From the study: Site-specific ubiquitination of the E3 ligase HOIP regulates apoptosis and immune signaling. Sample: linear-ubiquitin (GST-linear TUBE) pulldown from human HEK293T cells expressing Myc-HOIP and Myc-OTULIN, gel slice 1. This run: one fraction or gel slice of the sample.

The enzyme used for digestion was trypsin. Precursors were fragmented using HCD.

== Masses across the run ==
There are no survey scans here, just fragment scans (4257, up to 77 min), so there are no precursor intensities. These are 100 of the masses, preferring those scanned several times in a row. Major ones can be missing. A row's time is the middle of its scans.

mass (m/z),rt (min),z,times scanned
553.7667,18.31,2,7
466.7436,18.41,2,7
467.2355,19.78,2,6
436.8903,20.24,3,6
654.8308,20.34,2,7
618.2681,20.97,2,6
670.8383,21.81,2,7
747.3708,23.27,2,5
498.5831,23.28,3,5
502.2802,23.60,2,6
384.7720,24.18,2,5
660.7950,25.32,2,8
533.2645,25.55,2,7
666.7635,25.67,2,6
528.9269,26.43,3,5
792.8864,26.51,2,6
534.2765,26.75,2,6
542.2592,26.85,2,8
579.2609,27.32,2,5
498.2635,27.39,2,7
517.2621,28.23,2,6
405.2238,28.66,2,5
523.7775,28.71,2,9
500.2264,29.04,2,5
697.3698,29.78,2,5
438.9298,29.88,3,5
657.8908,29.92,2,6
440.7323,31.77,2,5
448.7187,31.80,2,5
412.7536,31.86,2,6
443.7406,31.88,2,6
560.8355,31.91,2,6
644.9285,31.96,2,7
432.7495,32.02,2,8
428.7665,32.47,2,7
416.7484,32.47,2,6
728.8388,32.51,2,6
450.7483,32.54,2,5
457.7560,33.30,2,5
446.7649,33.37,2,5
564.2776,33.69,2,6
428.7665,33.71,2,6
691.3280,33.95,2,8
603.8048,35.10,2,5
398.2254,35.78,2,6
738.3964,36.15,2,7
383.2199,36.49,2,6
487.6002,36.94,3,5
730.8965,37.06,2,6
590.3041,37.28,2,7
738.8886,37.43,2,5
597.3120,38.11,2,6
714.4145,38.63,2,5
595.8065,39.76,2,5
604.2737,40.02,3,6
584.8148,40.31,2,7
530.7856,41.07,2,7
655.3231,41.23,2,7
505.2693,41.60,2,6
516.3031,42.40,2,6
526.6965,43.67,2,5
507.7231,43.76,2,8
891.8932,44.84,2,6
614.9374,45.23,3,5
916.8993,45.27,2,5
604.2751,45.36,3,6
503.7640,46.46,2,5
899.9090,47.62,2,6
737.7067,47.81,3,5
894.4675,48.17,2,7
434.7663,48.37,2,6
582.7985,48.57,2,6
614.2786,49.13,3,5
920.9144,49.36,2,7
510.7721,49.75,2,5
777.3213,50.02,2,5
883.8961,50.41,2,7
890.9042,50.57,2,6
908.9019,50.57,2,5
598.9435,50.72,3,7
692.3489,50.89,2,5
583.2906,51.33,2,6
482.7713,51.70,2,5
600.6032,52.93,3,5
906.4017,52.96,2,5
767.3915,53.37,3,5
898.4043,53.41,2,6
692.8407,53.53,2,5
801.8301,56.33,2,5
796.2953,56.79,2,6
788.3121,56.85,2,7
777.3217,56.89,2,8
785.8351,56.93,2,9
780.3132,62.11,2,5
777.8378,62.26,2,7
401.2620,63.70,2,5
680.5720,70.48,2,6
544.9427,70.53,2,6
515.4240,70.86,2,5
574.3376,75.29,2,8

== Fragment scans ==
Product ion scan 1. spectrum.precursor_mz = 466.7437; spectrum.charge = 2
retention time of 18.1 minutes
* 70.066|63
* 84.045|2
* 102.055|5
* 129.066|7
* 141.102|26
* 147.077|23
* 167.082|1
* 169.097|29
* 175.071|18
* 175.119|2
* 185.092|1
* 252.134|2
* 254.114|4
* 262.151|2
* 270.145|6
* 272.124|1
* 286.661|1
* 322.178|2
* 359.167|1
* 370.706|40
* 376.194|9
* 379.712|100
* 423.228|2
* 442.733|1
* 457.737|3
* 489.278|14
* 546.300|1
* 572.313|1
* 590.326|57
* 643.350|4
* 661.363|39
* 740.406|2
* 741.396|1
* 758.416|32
Plausible peptides:
* SSPATADKR (confidence 0.99)
From: Protein Shroom3 (SHROOM3, Q8TF72)
Ion assignments:
| m/z | ion |
|---|---|
| 175.12 | y1 |
| 489.28 | y4 |
| 590.33 | y5 |
| 661.36 | y6 |
| 758.42 | y7 |
| 379.71 | y7^2+ |
| 423.23 | y8^2+ |
| 175.07 | b2 |
| 272.12 | b3 |
| 572.31 | y5-H2O |
| 286.66 | y5-H2O^2+ |
| 643.35 | y6-H2O |
| 322.18 | y6-H2O^2+ |
| 740.41 | y7-H2O |
| 741.40 | y7-NH3 |
| 370.71 | y7-H2O^2+ |
| 254.11 | b3-H2O |
| 147.08 | a2 |
| 457.74 | p-H2O^2+ |
| 141.10 | PA-CO internal |
| 167.08 | SP-H2O internal |
| 169.10 | PA internal |
| 185.09 | SP internal |
| 252.13 | PAT-H2O internal |
| 270.15 | PAT internal |
| 70.07 | imm(P) |

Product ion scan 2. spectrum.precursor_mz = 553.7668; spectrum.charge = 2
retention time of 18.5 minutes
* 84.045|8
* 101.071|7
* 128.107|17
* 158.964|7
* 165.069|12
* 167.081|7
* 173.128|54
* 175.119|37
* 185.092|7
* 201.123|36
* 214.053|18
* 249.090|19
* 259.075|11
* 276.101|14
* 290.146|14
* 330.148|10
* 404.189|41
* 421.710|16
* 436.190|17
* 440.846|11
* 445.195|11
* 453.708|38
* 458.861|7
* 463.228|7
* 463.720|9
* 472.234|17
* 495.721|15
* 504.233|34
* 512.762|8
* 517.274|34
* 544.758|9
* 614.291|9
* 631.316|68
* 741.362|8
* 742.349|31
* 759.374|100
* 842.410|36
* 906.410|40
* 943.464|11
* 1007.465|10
Plausible peptides:
* VTM[Oxidation]QNLNDR (confidence 0.99)
From: Keratin, type I cytoskeletal 16 (KRT16, P08779) (or a close relative), a common contaminant
Ion assignments:
| m/z | ion |
|---|---|
| 175.12 | y1 |
| 290.15 | y2 |
| 404.19 | y3 |
| 517.27 | y4 |
| 631.32 | y5 |
| 759.37 | y6 |
| 906.41 | y7 |
| 453.71 | y7^2+ |
| 1007.47 | y8 |
| 504.23 | y8^2+ |
| 201.12 | b2 |
| 614.29 | y5-NH3 |
| 741.36 | y6-H2O |
| 742.35 | y6-NH3 |
| 842.41 | y7-CH4SO |
| 421.71 | y7-CH4SO^2+ |
| 445.20 | y7-NH3^2+ |
| 943.46 | y8-CH4SO |
| 472.23 | y8-CH4SO^2+ |
| 495.72 | y8-NH3^2+ |
| 330.15 | b3-H2O |
| 173.13 | a2 |
| 544.76 | p-H2O^2+ |
| 249.09 | TM[Oxidation] internal |
| 276.10 | M[Oxidation]Q internal |
| 84.05 | imm(Q-NH3) |
| 101.07 | imm(Q) |

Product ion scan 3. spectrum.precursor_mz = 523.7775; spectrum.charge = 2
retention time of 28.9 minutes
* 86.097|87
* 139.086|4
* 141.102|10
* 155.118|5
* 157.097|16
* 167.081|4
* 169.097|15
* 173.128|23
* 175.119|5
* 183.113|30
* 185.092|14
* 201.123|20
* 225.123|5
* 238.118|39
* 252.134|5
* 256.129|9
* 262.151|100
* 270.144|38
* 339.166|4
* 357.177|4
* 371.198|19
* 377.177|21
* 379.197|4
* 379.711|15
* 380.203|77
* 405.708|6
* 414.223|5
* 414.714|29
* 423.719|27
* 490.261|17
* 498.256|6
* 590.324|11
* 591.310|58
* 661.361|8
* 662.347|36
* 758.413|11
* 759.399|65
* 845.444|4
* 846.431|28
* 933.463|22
Plausible peptides:
* LSSPATLN[Deamidated]SR (confidence 0.99)
From: Trypsin (P00761, Sus scrofa), a common contaminant
Ion assignments:
| m/z | ion |
|---|---|
| 175.12 | y1 |
| 262.15 | y2 |
| 377.18 | y3 |
| 490.26 | y4 |
| 591.31 | y5 |
| 662.35 | y6 |
| 759.40 | y7 |
| 380.20 | y7^2+ |
| 846.43 | y8 |
| 423.72 | y8^2+ |
| 933.46 | y9 |
| 201.12 | b2 |
| 371.20 | y7-H2O^2+ |
| 414.71 | y8-H2O^2+ |
| 183.11 | b2-H2O |
| 270.14 | b3-H2O |
| 173.13 | a2 |
| 141.10 | PA-CO internal |
| 157.10 | SP-CO internal |
| 167.08 | SP-H2O internal |
| 169.10 | PA internal |
| 185.09 | SP internal |
| 238.12 | SPA-H2O internal |
| 256.13 | SPA internal |
| 357.18 | SPAT internal |
| 498.26 | PATLN[Deamidated] internal |
| 86.10 | imm(L/I) |

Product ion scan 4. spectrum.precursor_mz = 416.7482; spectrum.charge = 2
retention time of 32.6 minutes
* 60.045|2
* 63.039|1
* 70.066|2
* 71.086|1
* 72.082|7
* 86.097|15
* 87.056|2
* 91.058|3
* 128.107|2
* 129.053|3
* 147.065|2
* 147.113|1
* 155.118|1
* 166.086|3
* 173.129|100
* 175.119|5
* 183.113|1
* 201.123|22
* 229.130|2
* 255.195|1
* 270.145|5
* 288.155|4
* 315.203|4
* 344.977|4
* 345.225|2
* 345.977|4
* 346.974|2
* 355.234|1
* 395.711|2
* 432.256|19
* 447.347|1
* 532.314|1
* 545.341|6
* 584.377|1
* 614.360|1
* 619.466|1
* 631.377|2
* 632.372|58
Plausible peptides:
* SISISVAR (confidence 0.99)
From: Keratin, type II cytoskeletal 1 (KRT1, P04264) (or a close relative), a common contaminant
Ion assignments:
| m/z | ion |
|---|---|
| 175.12 | y1 |
| 345.23 | y3 |
| 432.26 | y4 |
| 545.34 | y5 |
| 632.37 | y6 |
| 201.12 | b2 |
| 288.16 | b3 |
| 229.13 | y2-NH3 |
| 614.36 | y6-H2O |
| 183.11 | b2-H2O |
| 270.15 | b3-H2O |
| 60.05 | a1 |
| 173.13 | a2 |
| 72.08 | imm(V) |
| 86.10 | imm(L/I) |

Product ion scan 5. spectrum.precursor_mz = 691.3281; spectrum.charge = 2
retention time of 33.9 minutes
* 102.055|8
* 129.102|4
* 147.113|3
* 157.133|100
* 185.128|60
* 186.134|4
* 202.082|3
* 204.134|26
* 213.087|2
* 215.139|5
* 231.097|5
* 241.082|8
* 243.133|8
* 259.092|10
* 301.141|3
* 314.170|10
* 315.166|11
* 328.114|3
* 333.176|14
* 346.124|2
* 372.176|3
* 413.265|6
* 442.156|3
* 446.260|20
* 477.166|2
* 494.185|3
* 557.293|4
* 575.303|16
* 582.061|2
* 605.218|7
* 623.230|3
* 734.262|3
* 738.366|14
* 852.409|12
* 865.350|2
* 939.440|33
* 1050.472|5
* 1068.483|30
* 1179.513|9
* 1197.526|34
Plausible peptides:
* ALEESNYELEGK (confidence 0.99)
From: Keratin, type I cytoskeletal 10 (KRT10, P13645) (or a close relative), a common contaminant
Ion assignments:
| m/z | ion |
|---|---|
| 147.11 | y1 |
| 204.13 | y2 |
| 333.18 | y3 |
| 446.26 | y4 |
| 575.30 | y5 |
| 738.37 | y6 |
| 852.41 | y7 |
| 939.44 | y8 |
| 1068.48 | y9 |
| 1197.53 | y10 |
| 185.13 | b2 |
| 314.17 | b3 |
| 129.10 | y1-H2O |
| 315.17 | y3-H2O |
| 557.29 | y5-H2O |
| 1050.47 | y9-H2O |
| 1179.51 | y10-H2O |
| 157.13 | a2 |
| 202.08 | SN internal |
| 215.14 | LE-CO internal |
| 231.10 | EE-CO internal |
| 241.08 | EE-H2O internal |
| 243.13 | LE internal |
| 259.09 | EE internal |
| 328.11 | EES-H2O internal |
| 346.12 | EES internal |
| 372.18 | LEE internal |
| 494.19 | ESNY internal |
| 102.06 | imm(E) |
| 186.13 | b2 M+1 |

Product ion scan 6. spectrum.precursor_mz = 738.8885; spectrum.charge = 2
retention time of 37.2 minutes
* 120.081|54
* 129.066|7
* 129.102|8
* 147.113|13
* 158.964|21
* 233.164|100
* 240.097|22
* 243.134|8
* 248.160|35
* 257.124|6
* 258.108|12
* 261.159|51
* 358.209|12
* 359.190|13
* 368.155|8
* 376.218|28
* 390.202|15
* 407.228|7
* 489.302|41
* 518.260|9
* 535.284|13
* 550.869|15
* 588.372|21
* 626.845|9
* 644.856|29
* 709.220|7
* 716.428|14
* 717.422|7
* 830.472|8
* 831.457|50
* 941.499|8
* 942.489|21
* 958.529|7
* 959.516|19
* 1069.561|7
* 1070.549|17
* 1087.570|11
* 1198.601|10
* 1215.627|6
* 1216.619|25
Plausible peptides:
* FLEQQNQVLETK (confidence 0.99)
From: Keratin, type II cytoskeletal 73 (KRT73, Q86Y46) (or a close relative), a common contaminant
Ion assignments:
| m/z | ion |
|---|---|
| 147.11 | y1 |
| 248.16 | y2 |
| 831.46 | y7 |
| 959.52 | y8 |
| 1087.57 | y9 |
| 1216.62 | y10 |
| 261.16 | b2 |
| 390.20 | b3 |
| 518.26 | b4 |
| 129.10 | y1-H2O |
| 359.19 | y3-H2O |
| 407.23 | y7-H2O^2+ |
| 941.50 | y8-H2O |
| 942.49 | y8-NH3 |
| 1069.56 | y9-H2O |
| 1070.55 | y9-NH3 |
| 535.28 | y9-H2O^2+ |
| 1198.60 | y10-H2O |
| 233.16 | a2 |
| 240.10 | EQ-H2O internal |
| 243.13 | LE internal |
| 257.12 | QQ internal |
| 258.11 | EQ internal |
| 120.08 | imm(F) |

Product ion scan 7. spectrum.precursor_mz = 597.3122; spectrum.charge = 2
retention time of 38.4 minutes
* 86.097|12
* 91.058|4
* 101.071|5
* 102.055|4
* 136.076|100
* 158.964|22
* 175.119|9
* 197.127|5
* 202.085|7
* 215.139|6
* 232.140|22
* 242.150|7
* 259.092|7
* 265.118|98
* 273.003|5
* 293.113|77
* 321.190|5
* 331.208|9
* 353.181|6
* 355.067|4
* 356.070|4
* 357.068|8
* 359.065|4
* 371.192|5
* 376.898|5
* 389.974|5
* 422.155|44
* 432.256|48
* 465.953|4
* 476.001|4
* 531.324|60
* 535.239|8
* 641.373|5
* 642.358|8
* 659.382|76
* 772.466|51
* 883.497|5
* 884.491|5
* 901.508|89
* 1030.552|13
Plausible peptides:
* YEELQVTVGR (confidence 0.99)
From: Keratin, type II cytoskeletal 2 epidermal (KRT2, P35908) (or a close relative), a common contaminant
Ion assignments:
| m/z | ion |
|---|---|
| 175.12 | y1 |
| 232.14 | y2 |
| 331.21 | y3 |
| 432.26 | y4 |
| 531.32 | y5 |
| 659.38 | y6 |
| 772.47 | y7 |
| 901.51 | y8 |
| 1030.55 | y9 |
| 293.11 | b2 |
| 422.16 | b3 |
| 535.24 | b4 |
| 641.37 | y6-H2O |
| 642.36 | y6-NH3 |
| 321.19 | y6-H2O^2+ |
| 883.50 | y8-H2O |
| 265.12 | a2 |
| 242.15 | LQ internal |
| 259.09 | EE internal |
| 353.18 | ELQ-H2O internal |
| 371.19 | ELQ internal |
| 86.10 | imm(L/I) |
| 101.07 | imm(Q) |
| 102.06 | imm(E) |
| 136.08 | imm(Y) |

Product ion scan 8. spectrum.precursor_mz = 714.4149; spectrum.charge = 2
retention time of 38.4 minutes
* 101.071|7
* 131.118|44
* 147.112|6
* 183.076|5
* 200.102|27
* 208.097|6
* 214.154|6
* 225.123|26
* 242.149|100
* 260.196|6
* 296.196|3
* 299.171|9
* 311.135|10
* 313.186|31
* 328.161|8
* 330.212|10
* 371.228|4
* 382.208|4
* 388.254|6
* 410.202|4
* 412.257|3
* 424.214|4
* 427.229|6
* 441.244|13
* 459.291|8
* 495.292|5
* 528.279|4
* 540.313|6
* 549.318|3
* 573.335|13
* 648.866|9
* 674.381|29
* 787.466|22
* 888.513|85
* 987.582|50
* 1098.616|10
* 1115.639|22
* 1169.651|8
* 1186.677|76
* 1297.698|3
Plausible peptides: unidentified

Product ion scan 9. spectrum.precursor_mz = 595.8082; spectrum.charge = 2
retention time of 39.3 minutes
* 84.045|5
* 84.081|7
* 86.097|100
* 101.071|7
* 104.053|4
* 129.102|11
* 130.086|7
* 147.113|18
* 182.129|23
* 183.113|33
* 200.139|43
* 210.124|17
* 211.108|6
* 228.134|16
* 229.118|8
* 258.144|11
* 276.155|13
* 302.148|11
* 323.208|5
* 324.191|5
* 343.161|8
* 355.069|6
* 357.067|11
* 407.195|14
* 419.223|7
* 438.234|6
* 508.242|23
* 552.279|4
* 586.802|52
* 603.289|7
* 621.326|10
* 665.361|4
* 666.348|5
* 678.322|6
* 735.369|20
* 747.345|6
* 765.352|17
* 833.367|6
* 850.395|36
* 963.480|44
Plausible peptides:
* QVLDNLTMEK (confidence 0.99)
From: Keratin, type I cytoskeletal 9 (KRT9, P35527) (or a close relative), a common contaminant
Ion assignments:
| m/z | ion |
|---|---|
| 147.11 | y1 |
| 276.16 | y2 |
| 407.20 | y3 |
| 508.24 | y4 |
| 621.33 | y5 |
| 735.37 | y6 |
| 850.40 | y7 |
| 963.48 | y8 |
| 228.13 | b2 |
| 129.10 | y1-H2O |
| 130.09 | y1-NH3 |
| 258.14 | y2-H2O |
| 833.37 | y7-NH3 |
| 210.12 | b2-H2O |
| 211.11 | b2-NH3 |
| 323.21 | b3-H2O |
| 324.19 | b3-NH3 |
| 438.23 | b4-H2O |
| 552.28 | b5-H2O |
| 665.36 | b6-H2O |
| 666.35 | b6-NH3 |
| 101.07 | a1 |
| 200.14 | a2 |
| 586.80 | p-H2O^2+ |
| 229.12 | LD internal |
| 343.16 | LDN internal |
| 84.05 | imm(E-H2O) |
| 84.08 | imm(K-NH3) |
| 86.10 | imm(L/I) |
| 104.05 | imm(M) |

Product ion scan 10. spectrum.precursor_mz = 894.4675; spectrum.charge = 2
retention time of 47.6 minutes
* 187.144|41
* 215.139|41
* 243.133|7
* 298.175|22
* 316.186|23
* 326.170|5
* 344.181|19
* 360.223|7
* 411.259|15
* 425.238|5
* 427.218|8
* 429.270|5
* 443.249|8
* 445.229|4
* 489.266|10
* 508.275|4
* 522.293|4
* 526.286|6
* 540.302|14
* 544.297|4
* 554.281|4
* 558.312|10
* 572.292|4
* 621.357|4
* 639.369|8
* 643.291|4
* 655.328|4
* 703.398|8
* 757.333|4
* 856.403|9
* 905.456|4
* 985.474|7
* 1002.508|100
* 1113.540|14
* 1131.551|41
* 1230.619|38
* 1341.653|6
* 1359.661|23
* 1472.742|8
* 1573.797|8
Plausible peptides:
* TITLEVEPSDTIENVK (confidence 0.99)
From: Polyubiquitin-C (UBC, P0CG48) (or a close relative)
Ion assignments:
| m/z | ion |
|---|---|
| 360.22 | y3 |
| 489.27 | y4 |
| 703.40 | y6 |
| 905.46 | y8 |
| 1002.51 | y9 |
| 1131.55 | y10 |
| 1230.62 | y11 |
| 1359.66 | y12 |
| 1472.74 | y13 |
| 1573.80 | y14 |
| 215.14 | b2 |
| 316.19 | b3 |
| 429.27 | b4 |
| 558.31 | b5 |
| 985.47 | y9-NH3 |
| 1113.54 | y10-H2O |
| 1341.65 | y12-H2O |
| 298.18 | b3-H2O |
| 411.26 | b4-H2O |
| 540.30 | b5-H2O |
| 639.37 | b6-H2O |
| 187.14 | a2 |
| 243.13 | LE internal |
| 326.17 | VEP internal |
| 344.18 | TLE internal |
| 443.25 | TLEV internal |
| 643.29 | PSDTIE internal |

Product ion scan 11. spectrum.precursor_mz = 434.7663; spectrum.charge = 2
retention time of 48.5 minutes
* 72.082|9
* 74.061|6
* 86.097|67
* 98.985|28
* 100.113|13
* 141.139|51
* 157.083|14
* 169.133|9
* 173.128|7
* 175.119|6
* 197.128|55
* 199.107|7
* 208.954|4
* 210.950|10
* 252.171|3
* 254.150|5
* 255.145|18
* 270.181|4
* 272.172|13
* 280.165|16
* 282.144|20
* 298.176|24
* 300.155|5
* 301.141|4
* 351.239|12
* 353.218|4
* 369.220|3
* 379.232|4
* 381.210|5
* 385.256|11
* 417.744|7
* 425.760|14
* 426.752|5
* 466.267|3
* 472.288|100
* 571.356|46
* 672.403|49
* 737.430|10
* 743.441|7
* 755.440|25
Plausible peptides:
* LSPVISPR (confidence 0.90)
* LSPVSIPR (confidence 0.05)
The peaks leave doubt about the order of one residue pair.
From: Isoform 5 of 3',5'-cyclic-AMP phosphodiesterase 4D (PDE4D, Q08499-6) (or a close relative)
Ion assignments (top candidate):
| m/z | ion |
|---|---|
| 175.12 | y1 |
| 272.17 | y2 |
| 472.29 | y4 |
| 571.36 | y5 |
| 755.44 | y7 |
| 298.18 | b3 |
| 255.15 | y2-NH3 |
| 737.43 | y7-H2O |
| 369.22 | y7-H2O^2+ |
| 280.17 | b3-H2O |
| 379.23 | b4-H2O |
| 173.13 | a2 |
| 270.18 | a3 |
| 425.76 | p-H2O^2+ |
| 169.13 | PV-CO internal |
| 197.13 | PV internal |
| 72.08 | imm(V) |
| 86.10 | imm(L/I) |

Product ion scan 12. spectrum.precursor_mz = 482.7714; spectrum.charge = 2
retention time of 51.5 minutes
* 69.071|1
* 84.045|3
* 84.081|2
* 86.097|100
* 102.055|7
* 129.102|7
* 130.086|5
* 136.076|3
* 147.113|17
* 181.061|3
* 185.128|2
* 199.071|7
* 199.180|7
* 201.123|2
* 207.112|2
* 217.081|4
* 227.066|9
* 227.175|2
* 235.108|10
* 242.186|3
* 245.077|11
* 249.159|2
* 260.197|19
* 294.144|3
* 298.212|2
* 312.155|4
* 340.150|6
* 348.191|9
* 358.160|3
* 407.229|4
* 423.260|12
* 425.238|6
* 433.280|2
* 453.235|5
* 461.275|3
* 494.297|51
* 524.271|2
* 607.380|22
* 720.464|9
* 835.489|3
Plausible peptides:
* EDLIAYLK (confidence 0.99)
From: Cytochrome c (CYCS, P62894, Bos taurus), a common contaminant
Ion assignments:
| m/z | ion |
|---|---|
| 147.11 | y1 |
| 260.20 | y2 |
| 423.26 | y3 |
| 494.30 | y4 |
| 607.38 | y5 |
| 720.46 | y6 |
| 835.49 | y7 |
| 245.08 | b2 |
| 358.16 | b3 |
| 129.10 | y1-H2O |
| 130.09 | y1-NH3 |
| 242.19 | y2-H2O |
| 227.07 | b2-H2O |
| 340.15 | b3-H2O |
| 453.24 | b4-H2O |
| 524.27 | b5-H2O |
| 102.06 | a1 |
| 217.08 | a2 |
| 185.13 | IA internal |
| 199.18 | LI-CO internal |
| 207.11 | AY-CO internal |
| 227.18 | LI internal |
| 235.11 | AY internal |
| 298.21 | LIA internal |
| 348.19 | IAY internal |
| 461.28 | LIAY internal |
| 84.05 | imm(E-H2O) |
| 84.08 | imm(K-NH3) |
| 86.10 | imm(L/I) |
| 136.08 | imm(Y) |

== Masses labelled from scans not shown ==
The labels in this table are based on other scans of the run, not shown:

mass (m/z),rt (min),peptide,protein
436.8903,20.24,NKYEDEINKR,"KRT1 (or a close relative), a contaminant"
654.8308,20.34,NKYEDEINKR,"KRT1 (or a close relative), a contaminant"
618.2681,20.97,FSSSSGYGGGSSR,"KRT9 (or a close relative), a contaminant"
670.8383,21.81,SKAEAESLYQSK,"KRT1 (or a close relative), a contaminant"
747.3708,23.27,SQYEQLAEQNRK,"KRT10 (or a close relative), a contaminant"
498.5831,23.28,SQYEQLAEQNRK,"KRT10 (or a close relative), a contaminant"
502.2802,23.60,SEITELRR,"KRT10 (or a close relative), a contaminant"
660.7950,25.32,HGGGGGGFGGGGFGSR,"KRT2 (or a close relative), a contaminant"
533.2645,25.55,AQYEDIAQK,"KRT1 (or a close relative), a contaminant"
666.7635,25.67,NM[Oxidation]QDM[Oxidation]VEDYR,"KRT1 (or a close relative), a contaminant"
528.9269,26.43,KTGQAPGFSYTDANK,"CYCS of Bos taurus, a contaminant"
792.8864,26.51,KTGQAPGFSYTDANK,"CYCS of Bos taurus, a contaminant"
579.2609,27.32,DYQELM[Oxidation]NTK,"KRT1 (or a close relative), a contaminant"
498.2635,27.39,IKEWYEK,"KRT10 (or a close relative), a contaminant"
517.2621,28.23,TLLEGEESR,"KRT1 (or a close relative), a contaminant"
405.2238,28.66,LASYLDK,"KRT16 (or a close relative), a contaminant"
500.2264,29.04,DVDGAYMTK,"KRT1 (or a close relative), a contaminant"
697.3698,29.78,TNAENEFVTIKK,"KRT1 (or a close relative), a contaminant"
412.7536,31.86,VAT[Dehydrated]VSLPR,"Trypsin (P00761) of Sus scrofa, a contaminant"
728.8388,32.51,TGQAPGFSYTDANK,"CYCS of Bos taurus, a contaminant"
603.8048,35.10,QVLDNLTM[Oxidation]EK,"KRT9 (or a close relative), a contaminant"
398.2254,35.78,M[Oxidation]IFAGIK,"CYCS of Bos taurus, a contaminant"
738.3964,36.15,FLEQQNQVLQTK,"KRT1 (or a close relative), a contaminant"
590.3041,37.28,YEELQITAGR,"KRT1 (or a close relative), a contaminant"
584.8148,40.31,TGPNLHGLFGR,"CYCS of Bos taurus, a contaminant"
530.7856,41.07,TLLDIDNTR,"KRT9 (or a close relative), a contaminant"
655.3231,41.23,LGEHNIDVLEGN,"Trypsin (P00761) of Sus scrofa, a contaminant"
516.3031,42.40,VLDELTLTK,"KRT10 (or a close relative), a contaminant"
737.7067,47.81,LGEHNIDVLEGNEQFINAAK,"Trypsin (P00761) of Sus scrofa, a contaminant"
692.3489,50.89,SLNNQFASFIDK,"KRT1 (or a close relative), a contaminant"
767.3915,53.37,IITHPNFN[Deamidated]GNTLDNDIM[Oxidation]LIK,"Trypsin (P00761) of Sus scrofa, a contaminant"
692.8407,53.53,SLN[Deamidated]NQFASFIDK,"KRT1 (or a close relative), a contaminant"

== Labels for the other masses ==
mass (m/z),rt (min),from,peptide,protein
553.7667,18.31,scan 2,VTM[Oxidation]QNLNDR,"KRT16 (or a close relative), a contaminant"
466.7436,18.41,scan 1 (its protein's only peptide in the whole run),SSPATADKR,SHROOM3 (rests on one peptide)
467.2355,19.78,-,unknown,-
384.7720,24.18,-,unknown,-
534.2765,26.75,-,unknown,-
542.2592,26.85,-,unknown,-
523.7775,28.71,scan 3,LSSPATLN[Deamidated]SR,"Trypsin (P00761) of Sus scrofa, a contaminant"
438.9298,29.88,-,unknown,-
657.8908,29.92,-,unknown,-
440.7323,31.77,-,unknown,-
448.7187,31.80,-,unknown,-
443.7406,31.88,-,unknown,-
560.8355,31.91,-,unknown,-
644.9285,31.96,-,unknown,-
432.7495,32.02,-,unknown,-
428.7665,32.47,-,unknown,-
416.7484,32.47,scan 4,SISISVAR,"KRT1 (or a close relative), a contaminant"
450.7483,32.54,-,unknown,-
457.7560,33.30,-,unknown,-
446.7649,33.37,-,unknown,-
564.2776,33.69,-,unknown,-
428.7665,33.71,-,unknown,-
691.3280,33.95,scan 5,ALEESNYELEGK,"KRT10 (or a close relative), a contaminant"
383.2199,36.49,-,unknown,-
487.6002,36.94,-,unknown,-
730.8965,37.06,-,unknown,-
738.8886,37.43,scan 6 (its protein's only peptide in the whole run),FLEQQNQVLETK,"KRT73 (or a close relative), a contaminant (rests on one peptide)"
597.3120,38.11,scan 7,YEELQVTVGR,"KRT2 (or a close relative), a contaminant"
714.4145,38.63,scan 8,unknown,-
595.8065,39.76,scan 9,QVLDNLTMEK,"KRT9 (or a close relative), a contaminant"
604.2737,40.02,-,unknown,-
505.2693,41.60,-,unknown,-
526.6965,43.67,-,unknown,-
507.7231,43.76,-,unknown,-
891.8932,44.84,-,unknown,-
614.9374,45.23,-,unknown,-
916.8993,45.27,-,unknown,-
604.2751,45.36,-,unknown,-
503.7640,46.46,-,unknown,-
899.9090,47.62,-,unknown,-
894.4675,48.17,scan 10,TITLEVEPSDTIENVK,UBC (or a close relative)
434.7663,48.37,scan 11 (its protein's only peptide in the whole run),LSPVISPR,PDE4D (or a close relative) (rests on one peptide)
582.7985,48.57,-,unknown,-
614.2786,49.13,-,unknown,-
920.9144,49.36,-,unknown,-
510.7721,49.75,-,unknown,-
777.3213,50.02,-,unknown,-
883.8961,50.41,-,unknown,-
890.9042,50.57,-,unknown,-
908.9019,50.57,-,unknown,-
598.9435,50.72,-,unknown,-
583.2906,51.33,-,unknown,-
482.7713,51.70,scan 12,EDLIAYLK,"CYCS of Bos taurus, a contaminant"
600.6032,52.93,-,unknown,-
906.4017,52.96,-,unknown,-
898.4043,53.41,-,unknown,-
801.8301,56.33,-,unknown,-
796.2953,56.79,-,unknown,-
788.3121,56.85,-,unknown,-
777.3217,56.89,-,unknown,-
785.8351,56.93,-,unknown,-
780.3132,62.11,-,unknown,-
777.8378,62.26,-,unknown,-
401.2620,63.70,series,"probably a PEG-type polymer or detergent, one of a series with steps of C2H4O",-
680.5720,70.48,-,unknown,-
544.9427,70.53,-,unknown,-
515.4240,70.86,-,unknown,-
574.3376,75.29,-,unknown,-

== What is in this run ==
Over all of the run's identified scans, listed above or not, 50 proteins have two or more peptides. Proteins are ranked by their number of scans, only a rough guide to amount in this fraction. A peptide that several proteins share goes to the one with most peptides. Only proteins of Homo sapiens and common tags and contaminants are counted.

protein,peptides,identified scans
"Trypsin (P00761, Sus scrofa), a common contaminant",15,388
"Keratin, type II cytoskeletal 1 (KRT1, P04264), a common contaminant",39,213
"Keratin, type I cytoskeletal 10 (KRT10, P13645), a common contaminant",30,153
"Keratin, type II cytoskeletal 2 epidermal (KRT2, P35908), a common contaminant",34,116
"Polyubiquitin-C (UBC, P0CG48) (or a close relative)",8,105
"Keratin, type I cytoskeletal 9 (KRT9, P35527), a common contaminant",18,89
"Fatty acid synthase (FASN, P49327)",36,61
"Cytochrome c (CYCS, P62894, Bos taurus), a common contaminant",10,60
"Keratin, type I cytoskeletal 16 (KRT16, P08779) (or a close relative), a common contaminant",8,34
"TNFAIP3-interacting protein 1 (TNIP1, Q15025)",4,34
"E3 ubiquitin-protein ligase RNF31 (RNF31, Q96EP0)",17,31
"Glutathione S-transferase class-mu 26 kDa isozyme (P08515, Schistosoma japonicum)",11,31
"Keratin, type II cytoskeletal 5 (KRT5, P13647), a common contaminant",16,30
"Multifunctional protein CAD (CAD, P27708)",16,20
"Protein scribble homolog (SCRIB, Q14160)",16,19
"Keratin, type I cytoskeletal 14 (KRT14, P02533), a common contaminant",7,13
"Desmoplakin (DSP, P15924)",12,12
"Keratin, type II cytoskeletal 6B (KRT6B, P04259) (or a close relative), a common contaminant",7,12
"Myosin-9 (MYH9, P35579)",10,11
"Keratin, type II cytoskeletal 1b (KRT77, Q7Z794), a common contaminant",7,11
"Albumin (ALB, P02769, Bos taurus), a common contaminant",7,11
"Protein S100-A8 (S100A8, P05109)",5,9
"Keratinocyte proline-rich protein (KPRP, Q5T749), a common contaminant",6,8
"Myosin-10 (MYH10, P35580)",6,8
"Desmoglein-1 (DSG1, Q02413), a common contaminant",6,7
"U5 small nuclear ribonucleoprotein 200 kDa helicase (SNRNP200, O75643)",6,7
"Protein S100-A7 (S100A7, P31151)",3,7
"Dermcidin (DCD, P81605), a common contaminant",3,7
"Stalled ribosome sensor GCN1 (GCN1, Q92616)",6,6
"Alpha-enolase (ENO1, P06733)",4,6
"Protein S100-A9 (S100A9, P06702)",3,6
"Pre-mRNA-processing-splicing factor 8 (PRPF8, Q6P2Q9)",5,5
"Keratin, type II cytoskeletal 6C (KRT6C, P48668) (or a close relative), a common contaminant",3,5
"Filaggrin-2 (FLG2, Q5D862), a common contaminant",3,5
"Actin, cytoplasmic 2 (ACTG1, P63261) (or a close relative)",4,4
"Eukaryotic translation initiation factor 4 gamma 1 (EIF4G1, Q04637)",3,4
"Junction plakoglobin (JUP, P14923)",3,3
"Caspase-14 (CASP14, P31944), a common contaminant",3,3
"Histone H2A type 1-B/E (H2AC4, P04908) (or a close relative)",2,3
"Histone H4 (H4C1, P62805)",2,3
"Keratin, type I cytoskeletal 17 (KRT17, Q04695), a common contaminant",2,3
"Cystatin-A (CSTA, P01040)",2,3
"Annexin A2 (ANXA2, P07355) (or a close relative)",2,3
"Filaggrin (FLG, P20930), a common contaminant",2,3
"Enolase 1 (ENO1, P00924, Saccharomyces cerevisiae), a common contaminant",2,3
"Phosphoglycerate kinase 1 (PGK1, P00558)",2,2
"Calmodulin-like protein 5 (CALML5, Q9NZT1), a common contaminant",2,2
"Keratin, type II cytoskeletal 6A (KRT6A, P02538), a common contaminant",2,2
"Lysozyme C (LYZ, P61626)",2,2
"Dedicator of cytokinesis protein 7 (DOCK7, Q96N67)",2,2